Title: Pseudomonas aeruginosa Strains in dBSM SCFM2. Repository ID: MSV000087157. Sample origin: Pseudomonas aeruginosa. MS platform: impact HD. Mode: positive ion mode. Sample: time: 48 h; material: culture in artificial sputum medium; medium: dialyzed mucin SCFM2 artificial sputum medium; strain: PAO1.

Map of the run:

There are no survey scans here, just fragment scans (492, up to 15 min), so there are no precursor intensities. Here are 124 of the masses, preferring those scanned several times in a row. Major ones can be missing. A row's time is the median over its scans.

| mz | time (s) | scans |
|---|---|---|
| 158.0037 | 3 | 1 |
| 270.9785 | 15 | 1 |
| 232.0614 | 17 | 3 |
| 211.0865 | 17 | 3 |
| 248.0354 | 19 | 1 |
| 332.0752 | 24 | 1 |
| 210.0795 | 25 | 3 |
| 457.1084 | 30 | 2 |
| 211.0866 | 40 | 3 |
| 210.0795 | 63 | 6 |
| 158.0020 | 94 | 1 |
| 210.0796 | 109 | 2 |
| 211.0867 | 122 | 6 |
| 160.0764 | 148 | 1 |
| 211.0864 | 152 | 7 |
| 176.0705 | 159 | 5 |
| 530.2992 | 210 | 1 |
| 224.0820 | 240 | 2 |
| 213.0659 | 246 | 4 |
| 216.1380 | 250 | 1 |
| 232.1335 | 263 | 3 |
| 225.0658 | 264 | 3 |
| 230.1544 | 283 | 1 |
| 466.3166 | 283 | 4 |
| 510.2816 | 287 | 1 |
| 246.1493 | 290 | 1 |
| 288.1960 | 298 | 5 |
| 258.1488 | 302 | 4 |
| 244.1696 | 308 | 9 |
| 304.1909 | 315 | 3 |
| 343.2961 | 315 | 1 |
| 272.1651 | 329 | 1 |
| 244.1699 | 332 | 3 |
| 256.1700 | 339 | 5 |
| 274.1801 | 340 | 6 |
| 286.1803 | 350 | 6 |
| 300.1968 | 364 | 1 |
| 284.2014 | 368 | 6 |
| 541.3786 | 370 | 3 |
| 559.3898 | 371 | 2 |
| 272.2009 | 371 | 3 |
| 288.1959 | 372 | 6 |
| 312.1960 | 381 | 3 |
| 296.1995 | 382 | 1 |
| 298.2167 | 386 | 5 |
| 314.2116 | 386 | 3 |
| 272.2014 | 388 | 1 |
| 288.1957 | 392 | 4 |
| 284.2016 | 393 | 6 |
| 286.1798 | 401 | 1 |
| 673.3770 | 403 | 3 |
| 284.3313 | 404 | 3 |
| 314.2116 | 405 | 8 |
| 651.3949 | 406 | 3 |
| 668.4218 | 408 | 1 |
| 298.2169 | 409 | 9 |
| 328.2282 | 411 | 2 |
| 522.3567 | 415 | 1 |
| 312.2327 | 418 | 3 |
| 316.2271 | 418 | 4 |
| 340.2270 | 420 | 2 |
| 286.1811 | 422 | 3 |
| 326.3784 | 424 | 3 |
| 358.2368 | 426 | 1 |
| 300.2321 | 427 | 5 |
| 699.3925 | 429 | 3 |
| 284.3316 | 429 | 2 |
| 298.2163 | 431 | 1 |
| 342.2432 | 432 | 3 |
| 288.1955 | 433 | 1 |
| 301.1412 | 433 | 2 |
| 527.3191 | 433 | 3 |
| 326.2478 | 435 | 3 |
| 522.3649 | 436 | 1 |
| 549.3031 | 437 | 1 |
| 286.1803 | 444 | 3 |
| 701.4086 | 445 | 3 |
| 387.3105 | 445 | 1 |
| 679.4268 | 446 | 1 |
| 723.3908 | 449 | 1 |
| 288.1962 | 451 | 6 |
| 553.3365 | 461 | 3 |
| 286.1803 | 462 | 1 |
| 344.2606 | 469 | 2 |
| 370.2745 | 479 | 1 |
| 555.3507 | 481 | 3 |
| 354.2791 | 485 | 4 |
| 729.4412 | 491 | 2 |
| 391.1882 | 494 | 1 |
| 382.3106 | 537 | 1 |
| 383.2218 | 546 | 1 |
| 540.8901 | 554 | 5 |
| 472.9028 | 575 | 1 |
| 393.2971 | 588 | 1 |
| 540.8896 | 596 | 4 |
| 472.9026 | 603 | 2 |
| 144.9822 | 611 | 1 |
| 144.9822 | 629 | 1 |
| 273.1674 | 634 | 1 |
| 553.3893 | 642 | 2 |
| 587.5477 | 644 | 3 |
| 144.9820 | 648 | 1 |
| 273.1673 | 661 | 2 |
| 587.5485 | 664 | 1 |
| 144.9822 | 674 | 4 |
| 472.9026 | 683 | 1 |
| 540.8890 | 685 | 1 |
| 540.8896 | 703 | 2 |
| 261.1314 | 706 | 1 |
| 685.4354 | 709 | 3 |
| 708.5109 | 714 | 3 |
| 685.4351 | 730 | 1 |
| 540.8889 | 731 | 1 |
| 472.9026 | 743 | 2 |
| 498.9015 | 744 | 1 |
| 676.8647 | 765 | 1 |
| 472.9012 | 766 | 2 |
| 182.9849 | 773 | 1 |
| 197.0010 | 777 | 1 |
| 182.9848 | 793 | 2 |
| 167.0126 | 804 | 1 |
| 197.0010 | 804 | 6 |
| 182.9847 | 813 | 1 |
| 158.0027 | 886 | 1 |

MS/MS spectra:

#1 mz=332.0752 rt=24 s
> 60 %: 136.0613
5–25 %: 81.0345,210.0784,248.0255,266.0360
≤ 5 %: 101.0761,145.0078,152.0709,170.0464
[M+H]+ of C10H14N5O6P; a weak lead is Deoxyadenosine monophosphate, Nc1ncnc2c1ncn2C1CC(O)C(COP(=O)(O)O)O1 or something close to it.
Candidates for C10H14N5O6P [M+H]+, with the chance of each: Deoxyadenosine monophosphate, Nc1ncnc2c1ncn2C1CC(O)C(COP(=O)(O)O)O1, p=33% | Nc1ncnc2c1ncn2C1CC(OP(=O)(O)O)C(CO)O1, p=5% | Nc1ncc2ncn(C3CC(O)C(COP(=O)(O)O)O3)c2n1, p=4% | Nc1ncnc2c1ncn2C1OC(COP(=O)(O)O)CC1O, p=3% | oxetanocin A 4-(dihydrogen phosphate), Nc1ncnc2c1ncn2C1OC(COP(=O)(O)O)C1CO, p=3% | none of these, p=52%
Peak assignments: 136.0613: C5H6N5+

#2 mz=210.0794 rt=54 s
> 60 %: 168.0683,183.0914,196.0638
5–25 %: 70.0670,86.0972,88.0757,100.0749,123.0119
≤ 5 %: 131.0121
[M+H]+ of C7H15NO4S: 3[N-Morpholino]propane sulfonic acid, O=S(=O)(O)CCCN1CCOCC1, or an isomer much like it.
Candidates for C7H15NO4S [M+H]+, with the chance of each: 3[N-Morpholino]propane sulfonic acid, O=S(=O)(O)CCCN1CCOCC1, p=49% | none of these, p=51%
Peak assignments: 86.0972: C5H12N+ | 88.0757: C4H10NO+ | 100.0749: C5H10NO+ | 168.0683: C5H14NO3S+ | 196.0638: C6H14NO4S+

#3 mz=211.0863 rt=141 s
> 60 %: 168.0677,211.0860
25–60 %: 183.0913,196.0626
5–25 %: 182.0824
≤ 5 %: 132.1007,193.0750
[M+H]+ of Pyocyanin (C13H10N2O); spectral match. Cn1c2cccc(=O)c-2nc2ccccc21.
Peak assignments: 168.0677: C11H8N2+• | 183.0913: C12H11N2+ | 193.0750: C13H9N2+ | 196.0626: C12H8N2O+• | 211.0860: C13H11N2O+ precursor

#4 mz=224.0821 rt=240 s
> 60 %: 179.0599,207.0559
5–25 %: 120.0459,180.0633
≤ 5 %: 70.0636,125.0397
C13H9N3O, seen as [M+H]+; assigned to phenazine-1-carboxamide, NC(=O)c1cccc2nc3ccccc3nc12. Likely class: Diazanaphthalenes.
Candidates for C13H9N3O [M+H]+, with the chance of each: phenazine-1-carboxamide, NC(=O)c1cccc2nc3ccccc3nc12, p=94% | none of these, p=6%
Peak assignments: 179.0599: C12H7N2+ | 207.0559: C13H7N2O+

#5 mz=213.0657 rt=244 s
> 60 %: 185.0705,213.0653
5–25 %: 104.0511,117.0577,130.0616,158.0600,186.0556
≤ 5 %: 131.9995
C12H8N2O2, seen as [M+H]+; assigned to 2-Amino-3H-phenoxazin-3-one, Nc1cc2nc3ccccc3oc-2cc1=O.
Candidates for C12H8N2O2 [M+H]+, with the chance of each: 2-Amino-3H-phenoxazin-3-one, Nc1cc2nc3ccccc3oc-2cc1=O, p=91% | none of these, p=9%
Peak assignments: 158.0600: C10H8NO+ | 185.0705: C11H9N2O+ | 186.0556: C11H8NO2+ | 213.0653: C12H9N2O2+ precursor

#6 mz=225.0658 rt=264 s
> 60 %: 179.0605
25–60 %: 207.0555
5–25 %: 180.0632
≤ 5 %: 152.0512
C13H8N2O2, seen as [M+H]+; assigned to phenazine-1-carboxylic acid, O=C(O)c1cccc2nc3ccccc3nc12.
Candidates for C13H8N2O2 [M+H]+, with the chance of each: phenazine-1-carboxylic acid, O=C(O)c1cccc2nc3ccccc3nc12, p=96% | none of these, p=4%
Peak assignments: 179.0605: C12H7N2+ | 207.0555: C13H7N2O+

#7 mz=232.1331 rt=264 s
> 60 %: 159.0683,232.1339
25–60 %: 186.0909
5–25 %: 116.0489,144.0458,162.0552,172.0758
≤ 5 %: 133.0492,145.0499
Tentatively 1-hydroxy-2-pentylquinolin-4-one, CCCCCc1cc(=O)c2ccccc2n1O (C14H17NO2, [M+H]+).
Candidates for C14H17NO2 [M+H]+, with the chance of each: 1-hydroxy-2-pentylquinolin-4-one, CCCCCc1cc(=O)c2ccccc2n1O, p=57% | none of these, p=43%
Peak assignments: 116.0489: C8H6N+ | 159.0683: C10H9NO+• | 162.0552: C9H8NO2+ | 172.0758: C11H10NO+ | 186.0909: C12H12NO+ | 232.1339: C14H18NO2+ precursor

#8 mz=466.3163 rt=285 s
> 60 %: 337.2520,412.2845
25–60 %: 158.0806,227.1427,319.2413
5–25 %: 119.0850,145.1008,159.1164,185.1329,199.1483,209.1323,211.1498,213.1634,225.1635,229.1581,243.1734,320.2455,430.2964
Putatively glycocholic acid (C26H43NO6, [M+H]+): CC(CCC(=O)NCC(=O)O)C1CCC2C3C(O)CC4CC(O)CCC4(C)C3CC(O)C12C.
Peak assignments: 119.0850: C9H11+ | 145.1008: C11H13+ | 158.0806: C7H12NO3+ | 159.1164: C12H15+ | 185.1329: C14H17+ | 199.1483: C15H19+ | 209.1323: C16H17+ | 213.1634: C16H21+ | 225.1635: C17H21+ | 227.1427: C16H19O+ | 243.1734: C17H23O+ | 319.2413: C24H31+ | 337.2520: C24H33O+ | 412.2845: C26H38NO3+

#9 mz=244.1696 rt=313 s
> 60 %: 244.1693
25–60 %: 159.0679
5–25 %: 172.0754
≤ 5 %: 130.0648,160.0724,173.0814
C16H21NO, seen as [M+H]+; assigned to HHQ, CCCCCCCc1cc(=O)c2ccccc2[nH]1.
Candidates for C16H21NO [M+H]+, with the chance of each: HHQ, CCCCCCCc1cc(=O)c2ccccc2[nH]1, p=100% | none of these, p=0%
Peak assignments: 159.0679: C10H9NO+• | 172.0754: C11H10NO+ | 244.1693: C16H22NO+ precursor

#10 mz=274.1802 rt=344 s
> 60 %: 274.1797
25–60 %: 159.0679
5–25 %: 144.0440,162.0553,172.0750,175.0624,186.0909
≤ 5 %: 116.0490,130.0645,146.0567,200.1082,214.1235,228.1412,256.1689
Level 3: related to the [M+H]+ ion of 2-Nonylquinolin-4(1h)-One, CCCCCCCCCc1cc(=O)c2ccccc2[nH]1, with +O -CH2 (+1.9793 Da). Ion C17H24NO2+, neutral C17H23NO2. Treat the relationship as a lead only.
Peak assignments: 130.0645: C9H8N+ | 159.0679: C10H9NO+• | 162.0553: C9H8NO2+ | 172.0750: C11H10NO+ | 175.0624: C10H9NO2+• | 186.0909: C12H12NO+ | 274.1797: C17H24NO2+ precursor

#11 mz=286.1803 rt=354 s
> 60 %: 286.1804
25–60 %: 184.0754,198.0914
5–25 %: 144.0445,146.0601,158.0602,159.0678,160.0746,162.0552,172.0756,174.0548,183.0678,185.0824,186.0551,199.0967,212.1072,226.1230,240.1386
[M+H]+ of C18H23NO2; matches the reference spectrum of CCCCCC=CCc1c(C)c(O)c2ccccc2[n+]1[O-].
Peak assignments: 144.0445: C9H6NO+ | 146.0601: C9H8NO+ | 158.0602: C10H8NO+ | 159.0678: C10H9NO+• | 160.0746: C10H10NO+ | 162.0552: C9H8NO2+ | 172.0756: C11H10NO+ | 174.0548: C10H8NO2+ | 183.0678: C12H9NO+• | 184.0754: C12H10NO+ | 185.0824: C12H11NO+• | 186.0551: C11H8NO2+ | 198.0914: C13H12NO+ | 212.1072: C14H14NO+ | 226.1230: C15H16NO+ | 240.1386: C16H18NO+ | 286.1804: C18H24NO2+ precursor

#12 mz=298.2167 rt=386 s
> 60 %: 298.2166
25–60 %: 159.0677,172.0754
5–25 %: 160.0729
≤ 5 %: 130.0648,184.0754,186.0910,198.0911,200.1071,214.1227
C20H27NO, [M+H]+: CCCCCCCCC=CCc1cc(=O)c2ccccc2[nH]1 or an isomer (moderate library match). The spectrum does not place double bonds or branches.
Peak assignments: 130.0648: C9H8N+ | 159.0677: C10H9NO+• | 172.0754: C11H10NO+ | 184.0754: C12H10NO+ | 186.0910: C12H12NO+ | 198.0911: C13H12NO+ | 200.1071: C13H14NO+ | 214.1227: C14H16NO+ | 298.2166: C20H28NO+ precursor

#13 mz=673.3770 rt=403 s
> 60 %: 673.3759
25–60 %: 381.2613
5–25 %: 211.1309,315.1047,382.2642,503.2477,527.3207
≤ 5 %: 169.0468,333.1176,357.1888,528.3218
[M+Na]+ of C32H58O13; a weak lead is Rha-Rha-C10-C10, CCCCCCCC(CC(=O)O)OC(=O)CC(CCCCCCC)OC1OC(C)C(O)C(O)C1OC1OC(C)C(O)C(O)C1O or something close to it. Likely class: Fatty Acyls.
Peak assignments: 169.0468: C6H10NaO4+ | 211.1309: C10H20NaO3+ | 315.1047: C12H20NaO8+ | 333.1176: C14H21O9+ | 503.2477: C24H39O11+ | 527.3207: C28H47O9+ | 673.3759: C32H58NaO13+ precursor

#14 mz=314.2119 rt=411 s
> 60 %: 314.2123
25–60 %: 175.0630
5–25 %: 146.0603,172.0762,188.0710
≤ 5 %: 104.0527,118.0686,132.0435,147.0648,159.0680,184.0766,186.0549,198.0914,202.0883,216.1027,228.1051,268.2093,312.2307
Ion C20H28NO2+, likely [M+H]+ of C20H27NO2; structure open.
Candidates for C20H27NO2 [M+H]+, with the chance of each: CCCCCCCCCC=Cc1cc(=O)c2ccccc2n1O (in silico), p=15% | none of these, p=85%
Peak assignments: 132.0435: C8H6NO+ | 146.0603: C9H8NO+ | 159.0680: C10H9NO+• | 172.0762: C11H10NO+ | 175.0630: C10H9NO2+• | 186.0549: C11H8NO2+ | 188.0710: C11H10NO2+ | 198.0914: C13H12NO+ | 314.2123: C20H28NO2+ precursor

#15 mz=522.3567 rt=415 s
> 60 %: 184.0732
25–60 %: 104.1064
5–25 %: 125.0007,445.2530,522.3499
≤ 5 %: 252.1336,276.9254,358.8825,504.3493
Lipid: LPC 18:1 (C26H52NO7P, [M+H]+). The chain is known only by its carbons and double bonds.
Peak assignments: 104.1064: C5H14NO+ | 184.0732: C5H15NO4P+ | 522.3499: C26H53NO7P+ precursor

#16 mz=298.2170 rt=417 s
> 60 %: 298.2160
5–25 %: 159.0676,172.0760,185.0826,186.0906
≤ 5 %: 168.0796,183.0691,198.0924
Ion C20H28NO+, likely [M+H]+ of C20H27NO; structure open. Likely class: Quinolines and derivatives.
Candidates for C20H27NO [M+H]+, with the chance of each: 2-[(E)-undec-1-enyl]-1H-quinolin-4-one, CCCCCCCCCC=Cc1cc(O)c2ccccc2n1, p=14% | none of these, p=86%
Peak assignments: 159.0676: C10H9NO+• | 168.0796: C12H10N+ | 172.0760: C11H10NO+ | 185.0826: C12H11NO+• | 186.0906: C12H12NO+ | 298.2160: C20H28NO+ precursor

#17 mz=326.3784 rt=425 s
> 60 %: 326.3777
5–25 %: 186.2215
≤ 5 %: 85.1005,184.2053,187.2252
[M]+ of C22H48N: Didecyl-dimethylammonium, CCCCCCCCCC[N+](C)(C)CCCCCCCCCC, or an isomer much like it.
Peak assignments: 184.2053: C12H26N+ | 186.2215: C12H28N+ | 326.3777: C22H48N+ precursor

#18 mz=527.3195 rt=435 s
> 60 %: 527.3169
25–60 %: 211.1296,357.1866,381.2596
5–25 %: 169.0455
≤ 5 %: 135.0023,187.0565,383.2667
Likely Rha-C10-C10, CCCCCCCC(CC(=O)O)OC(=O)CC(CCCCCCC)OC1OC(C)C(O)C(O)C1O or a close isomer (C26H48O9, [M+Na]+).
Peak assignments: 187.0565: C6H12NaO5+ | 211.1296: C10H20NaO3+ | 357.1866: C16H30NaO7+ | 381.2596: C20H38NaO5+ | 527.3169: C26H48NaO9+ precursor

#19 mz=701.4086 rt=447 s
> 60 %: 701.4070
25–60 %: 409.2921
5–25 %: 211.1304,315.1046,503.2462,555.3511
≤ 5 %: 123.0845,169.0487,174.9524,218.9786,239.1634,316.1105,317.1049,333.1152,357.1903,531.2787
[M+Na]+ of C34H62O13; a weak lead is CCCCCCCCCC(CC(=O)O)OC(=O)CC(CCCCCCC)OC1OC(C)C(O)C(O)C1OC1OC(C)C(O)C(O)C1O or something close to it. Likely class: Fatty Acyls.
Candidates for C34H62O13 [M+Na]+, with the chance of each: CCCCCCCCCC(CC(=O)O)OC(=O)CC(CCCCCCC)OC1OC(C)C(O)C(O)C1OC1OC(C)C(O)C(O)C1O, p=38% | none of these, p=62%
Peak assignments: 169.0487: C8H9O4+ | 211.1304: C10H20NaO3+ | 239.1634: C14H23O3+ | 315.1046: C12H20NaO8+ | 333.1152: C12H22NaO9+ | 357.1903: C18H29O7+ | 409.2921: C22H42NaO5+ | 701.4070: C34H62NaO13+ precursor

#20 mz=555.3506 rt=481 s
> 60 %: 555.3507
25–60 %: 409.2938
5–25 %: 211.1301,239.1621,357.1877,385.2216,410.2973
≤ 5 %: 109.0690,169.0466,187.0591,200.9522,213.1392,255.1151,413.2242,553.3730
[M+Na]+ of C28H52O9; a weak lead is CCCCCCCCCC(CC(=O)O)OC(=O)CC(CCCCCCC)OC1OC(C)C(O)C(O)C1O or something close to it.
Candidates for C28H52O9 [M+Na]+, with the chance of each: CCCCCCCCCC(CC(=O)O)OC(=O)CC(CCCCCCC)OC1OC(C)C(O)C(O)C1O, p=40% | CCCCCCCCCC(CC(=O)OC(CCCCCCC)CC(=O)O)OC1OC(C)C(O)C(O)C1O, p=15% | none of these, p=45%
Peak assignments: 169.0466: C6H10NaO4+ | 187.0591: C8H11O5+ | 211.1301: C10H20NaO3+ | 239.1621: C12H24NaO3+ | 357.1877: C16H30NaO7+ | 385.2216: C20H33O7+ | 409.2938: C24H41O5+ | 555.3507: C28H52NaO9+ precursor

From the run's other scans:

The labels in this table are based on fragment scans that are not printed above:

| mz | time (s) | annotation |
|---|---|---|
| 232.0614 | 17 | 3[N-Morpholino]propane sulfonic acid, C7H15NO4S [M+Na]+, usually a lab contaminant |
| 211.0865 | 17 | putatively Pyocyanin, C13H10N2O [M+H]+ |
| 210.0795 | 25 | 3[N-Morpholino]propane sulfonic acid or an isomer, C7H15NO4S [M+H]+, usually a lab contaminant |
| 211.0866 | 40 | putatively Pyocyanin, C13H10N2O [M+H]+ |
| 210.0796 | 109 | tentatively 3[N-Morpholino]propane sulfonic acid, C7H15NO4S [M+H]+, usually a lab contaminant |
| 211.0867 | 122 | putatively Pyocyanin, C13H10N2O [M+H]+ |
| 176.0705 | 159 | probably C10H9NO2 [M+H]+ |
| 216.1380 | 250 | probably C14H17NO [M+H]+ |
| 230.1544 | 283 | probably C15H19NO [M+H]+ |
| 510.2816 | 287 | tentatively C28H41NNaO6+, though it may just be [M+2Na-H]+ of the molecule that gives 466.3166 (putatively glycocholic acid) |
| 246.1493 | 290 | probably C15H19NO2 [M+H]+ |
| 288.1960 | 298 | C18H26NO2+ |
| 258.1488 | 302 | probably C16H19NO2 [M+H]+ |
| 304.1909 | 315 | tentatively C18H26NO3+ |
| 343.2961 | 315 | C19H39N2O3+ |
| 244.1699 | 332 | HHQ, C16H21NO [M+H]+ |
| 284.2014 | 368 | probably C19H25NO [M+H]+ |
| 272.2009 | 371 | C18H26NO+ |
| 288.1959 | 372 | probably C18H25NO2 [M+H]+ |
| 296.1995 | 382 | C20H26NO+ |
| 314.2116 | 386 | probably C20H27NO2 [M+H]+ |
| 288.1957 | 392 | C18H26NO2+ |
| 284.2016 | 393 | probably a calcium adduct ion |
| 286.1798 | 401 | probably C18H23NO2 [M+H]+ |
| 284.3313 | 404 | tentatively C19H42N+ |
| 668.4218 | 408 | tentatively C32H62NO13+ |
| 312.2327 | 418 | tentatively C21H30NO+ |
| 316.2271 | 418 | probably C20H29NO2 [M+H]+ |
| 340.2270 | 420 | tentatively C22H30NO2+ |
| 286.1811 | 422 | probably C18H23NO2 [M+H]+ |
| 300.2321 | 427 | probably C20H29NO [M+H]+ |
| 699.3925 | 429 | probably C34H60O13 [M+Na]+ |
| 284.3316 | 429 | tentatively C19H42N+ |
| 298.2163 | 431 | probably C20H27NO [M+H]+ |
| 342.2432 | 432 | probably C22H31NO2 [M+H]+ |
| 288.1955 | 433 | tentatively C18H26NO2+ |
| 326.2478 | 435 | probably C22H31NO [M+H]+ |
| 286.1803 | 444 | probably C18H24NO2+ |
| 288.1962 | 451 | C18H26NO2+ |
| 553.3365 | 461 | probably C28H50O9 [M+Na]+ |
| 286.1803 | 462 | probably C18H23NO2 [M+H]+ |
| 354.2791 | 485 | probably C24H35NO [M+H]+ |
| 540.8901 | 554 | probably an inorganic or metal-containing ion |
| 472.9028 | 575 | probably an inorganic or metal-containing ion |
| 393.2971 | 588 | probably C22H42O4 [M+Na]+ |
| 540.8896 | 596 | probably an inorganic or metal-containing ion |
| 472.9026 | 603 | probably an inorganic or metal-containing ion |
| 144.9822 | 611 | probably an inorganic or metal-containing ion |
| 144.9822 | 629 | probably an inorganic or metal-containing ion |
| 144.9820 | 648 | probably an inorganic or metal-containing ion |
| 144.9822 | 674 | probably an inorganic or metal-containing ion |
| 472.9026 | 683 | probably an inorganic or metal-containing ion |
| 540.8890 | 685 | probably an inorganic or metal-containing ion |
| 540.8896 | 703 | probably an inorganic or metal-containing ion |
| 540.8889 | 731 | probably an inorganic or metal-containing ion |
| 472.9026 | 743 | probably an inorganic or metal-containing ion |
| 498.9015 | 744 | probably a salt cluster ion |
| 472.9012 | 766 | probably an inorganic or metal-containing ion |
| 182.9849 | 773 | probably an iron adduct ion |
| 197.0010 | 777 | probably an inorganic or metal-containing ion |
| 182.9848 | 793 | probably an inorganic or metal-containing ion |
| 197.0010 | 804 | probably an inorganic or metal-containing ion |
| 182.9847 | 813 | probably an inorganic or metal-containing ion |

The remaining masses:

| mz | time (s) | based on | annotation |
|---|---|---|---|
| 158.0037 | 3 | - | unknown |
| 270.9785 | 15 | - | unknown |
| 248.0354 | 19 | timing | probably [M+K]+ of the molecule that gives 232.0614 (3[N-Morpholino]propane sulfonic acid), usually a lab contaminant |
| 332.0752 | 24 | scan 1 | tentatively Deoxyadenosine monophosphate or an isomer, C10H14N5O6P [M+H]+ |
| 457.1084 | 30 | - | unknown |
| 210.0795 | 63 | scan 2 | 3[N-Morpholino]propane sulfonic acid or an isomer, C7H15NO4S [M+H]+, usually a lab contaminant |
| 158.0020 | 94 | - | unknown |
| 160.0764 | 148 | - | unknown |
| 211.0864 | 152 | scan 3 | putatively Pyocyanin, C13H10N2O [M+H]+ |
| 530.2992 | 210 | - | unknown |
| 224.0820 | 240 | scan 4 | phenazine-1-carboxamide, C13H9N3O [M+H]+ |
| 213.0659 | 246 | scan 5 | 2-Amino-3H-phenoxazin-3-one, C12H8N2O2 [M+H]+ |
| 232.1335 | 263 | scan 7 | tentatively 1-hydroxy-2-pentylquinolin-4-one, C14H17NO2 [M+H]+ |
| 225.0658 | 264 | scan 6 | phenazine-1-carboxylic acid, C13H8N2O2 [M+H]+ |
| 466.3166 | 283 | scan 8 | putatively glycocholic acid, C26H43NO6 [M+H]+ |
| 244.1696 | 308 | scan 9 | HHQ, C16H21NO [M+H]+ |
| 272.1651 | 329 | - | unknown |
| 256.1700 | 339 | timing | probably [M+H-H2O]+ of the molecule that gives 274.1801 (C17H23NO2) |
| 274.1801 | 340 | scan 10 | probably C17H23NO2 [M+H]+ |
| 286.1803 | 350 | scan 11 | putatively CCCCCC=CCc1c(C)c(O)c2ccccc2[n+]1[O-], C18H23NO2 [M+H]+ |
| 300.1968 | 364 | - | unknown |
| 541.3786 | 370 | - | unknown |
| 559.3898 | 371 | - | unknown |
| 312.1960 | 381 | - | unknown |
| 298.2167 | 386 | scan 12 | tentatively CCCCCCCCC=CCc1cc(=O)c2ccccc2[nH]1 or an isomer, C20H27NO [M+H]+ |
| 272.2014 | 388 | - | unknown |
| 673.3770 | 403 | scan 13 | tentatively Rha-Rha-C10-C10 or an isomer, C32H58O13 [M+Na]+ |
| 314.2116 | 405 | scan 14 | probably C20H27NO2 [M+H]+ |
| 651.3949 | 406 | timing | probably [M+H]+ of the molecule that gives 673.3770 (tentatively Rha-Rha-C10-C10 or an isomer) |
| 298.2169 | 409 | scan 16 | probably C20H27NO [M+H]+ |
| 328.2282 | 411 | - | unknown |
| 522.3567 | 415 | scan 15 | LPC 18:1, C26H52NO7P [M+H]+ |
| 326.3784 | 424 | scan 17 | Didecyl-dimethylammonium or an isomer, C22H48N [M]+, usually a lab contaminant |
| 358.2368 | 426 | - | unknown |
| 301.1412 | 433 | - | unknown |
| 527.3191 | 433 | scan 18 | likely Rha-C10-C10 or an isomer, C26H48O9 [M+Na]+ |
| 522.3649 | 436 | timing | probably [M+NH4]+ of the molecule that gives 527.3191 (likely Rha-C10-C10 or an isomer) |
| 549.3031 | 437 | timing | probably [M+2Na-H]+ of the molecule that gives 527.3191 (likely Rha-C10-C10 or an isomer) |
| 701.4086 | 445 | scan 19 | tentatively CCCCCCCCCC(CC(=O)O)OC(=O)CC(CCCCCCC)OC1OC(C)C(O)C(O)C1OC1OC(C)C(O)C(O)C1O or an isomer, C34H62O13 [M+Na]+ |
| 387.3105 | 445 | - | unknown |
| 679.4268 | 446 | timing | probably [M+H]+ of the molecule that gives 701.4086 (C34H62O13) |
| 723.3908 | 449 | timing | probably [M+2Na-H]+ of the molecule that gives 701.4086 (C34H62O13) |
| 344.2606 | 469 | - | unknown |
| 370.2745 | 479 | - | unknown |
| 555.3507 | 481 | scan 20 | tentatively CCCCCCCCCC(CC(=O)O)OC(=O)CC(CCCCCCC)OC1OC(C)C(O)C(O)C1O or an isomer, C28H52O9 [M+Na]+ |
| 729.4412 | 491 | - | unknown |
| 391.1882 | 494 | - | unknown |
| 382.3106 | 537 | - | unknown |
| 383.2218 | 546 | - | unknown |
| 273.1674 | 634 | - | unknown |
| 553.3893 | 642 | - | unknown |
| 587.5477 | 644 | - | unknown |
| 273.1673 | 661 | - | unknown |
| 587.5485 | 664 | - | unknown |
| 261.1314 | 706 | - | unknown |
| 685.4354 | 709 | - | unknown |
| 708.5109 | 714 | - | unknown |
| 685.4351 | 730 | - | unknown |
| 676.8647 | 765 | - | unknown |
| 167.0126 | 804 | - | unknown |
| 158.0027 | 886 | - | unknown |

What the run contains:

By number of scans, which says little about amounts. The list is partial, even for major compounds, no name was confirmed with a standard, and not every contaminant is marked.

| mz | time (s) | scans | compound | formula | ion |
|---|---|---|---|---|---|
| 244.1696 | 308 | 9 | HHQ | C16H21NO | [M+H]+ |
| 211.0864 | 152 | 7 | putatively Pyocyanin | C13H10N2O | [M+H]+ |
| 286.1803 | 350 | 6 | putatively CCCCCC=CCc1c(C)c(O)c2ccccc2[n+]1[O-] | C18H23NO2 | [M+H]+ |
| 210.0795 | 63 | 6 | 3[N-Morpholino]propane sulfonic acid or an isomer, usually a lab contaminant | C7H15NO4S | [M+H]+ |
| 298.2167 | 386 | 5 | tentatively CCCCCCCCC=CCc1cc(=O)c2ccccc2[nH]1 or an isomer | C20H27NO | [M+H]+ |
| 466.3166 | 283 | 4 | putatively glycocholic acid | C26H43NO6 | [M+H]+ |
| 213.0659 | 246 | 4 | 2-Amino-3H-phenoxazin-3-one | C12H8N2O2 | [M+H]+ |
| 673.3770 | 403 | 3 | tentatively Rha-Rha-C10-C10 or an isomer | C32H58O13 | [M+Na]+ |
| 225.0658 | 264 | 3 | phenazine-1-carboxylic acid | C13H8N2O2 | [M+H]+ |
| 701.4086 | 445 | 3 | tentatively CCCCCCCCCC(CC(=O)O)OC(=O)CC(CCCCCCC)OC1OC(C)C(O)C(O)C1OC1OC(C)C(O)C(O)C1O or an isomer | C34H62O13 | [M+Na]+ |
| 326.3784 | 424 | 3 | Didecyl-dimethylammonium or an isomer, usually a lab contaminant | C22H48N | [M]+ |
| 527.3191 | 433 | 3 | likely Rha-C10-C10 or an isomer | C26H48O9 | [M+Na]+ |
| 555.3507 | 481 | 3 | tentatively CCCCCCCCCC(CC(=O)O)OC(=O)CC(CCCCCCC)OC1OC(C)C(O)C(O)C1O or an isomer | C28H52O9 | [M+Na]+ |
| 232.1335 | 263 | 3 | tentatively 1-hydroxy-2-pentylquinolin-4-one | C14H17NO2 | [M+H]+ |
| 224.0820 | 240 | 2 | phenazine-1-carboxamide | C13H9N3O | [M+H]+ |
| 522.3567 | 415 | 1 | LPC 18:1 | C26H52NO7P | [M+H]+ |
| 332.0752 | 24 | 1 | tentatively Deoxyadenosine monophosphate or an isomer | C10H14N5O6P | [M+H]+ |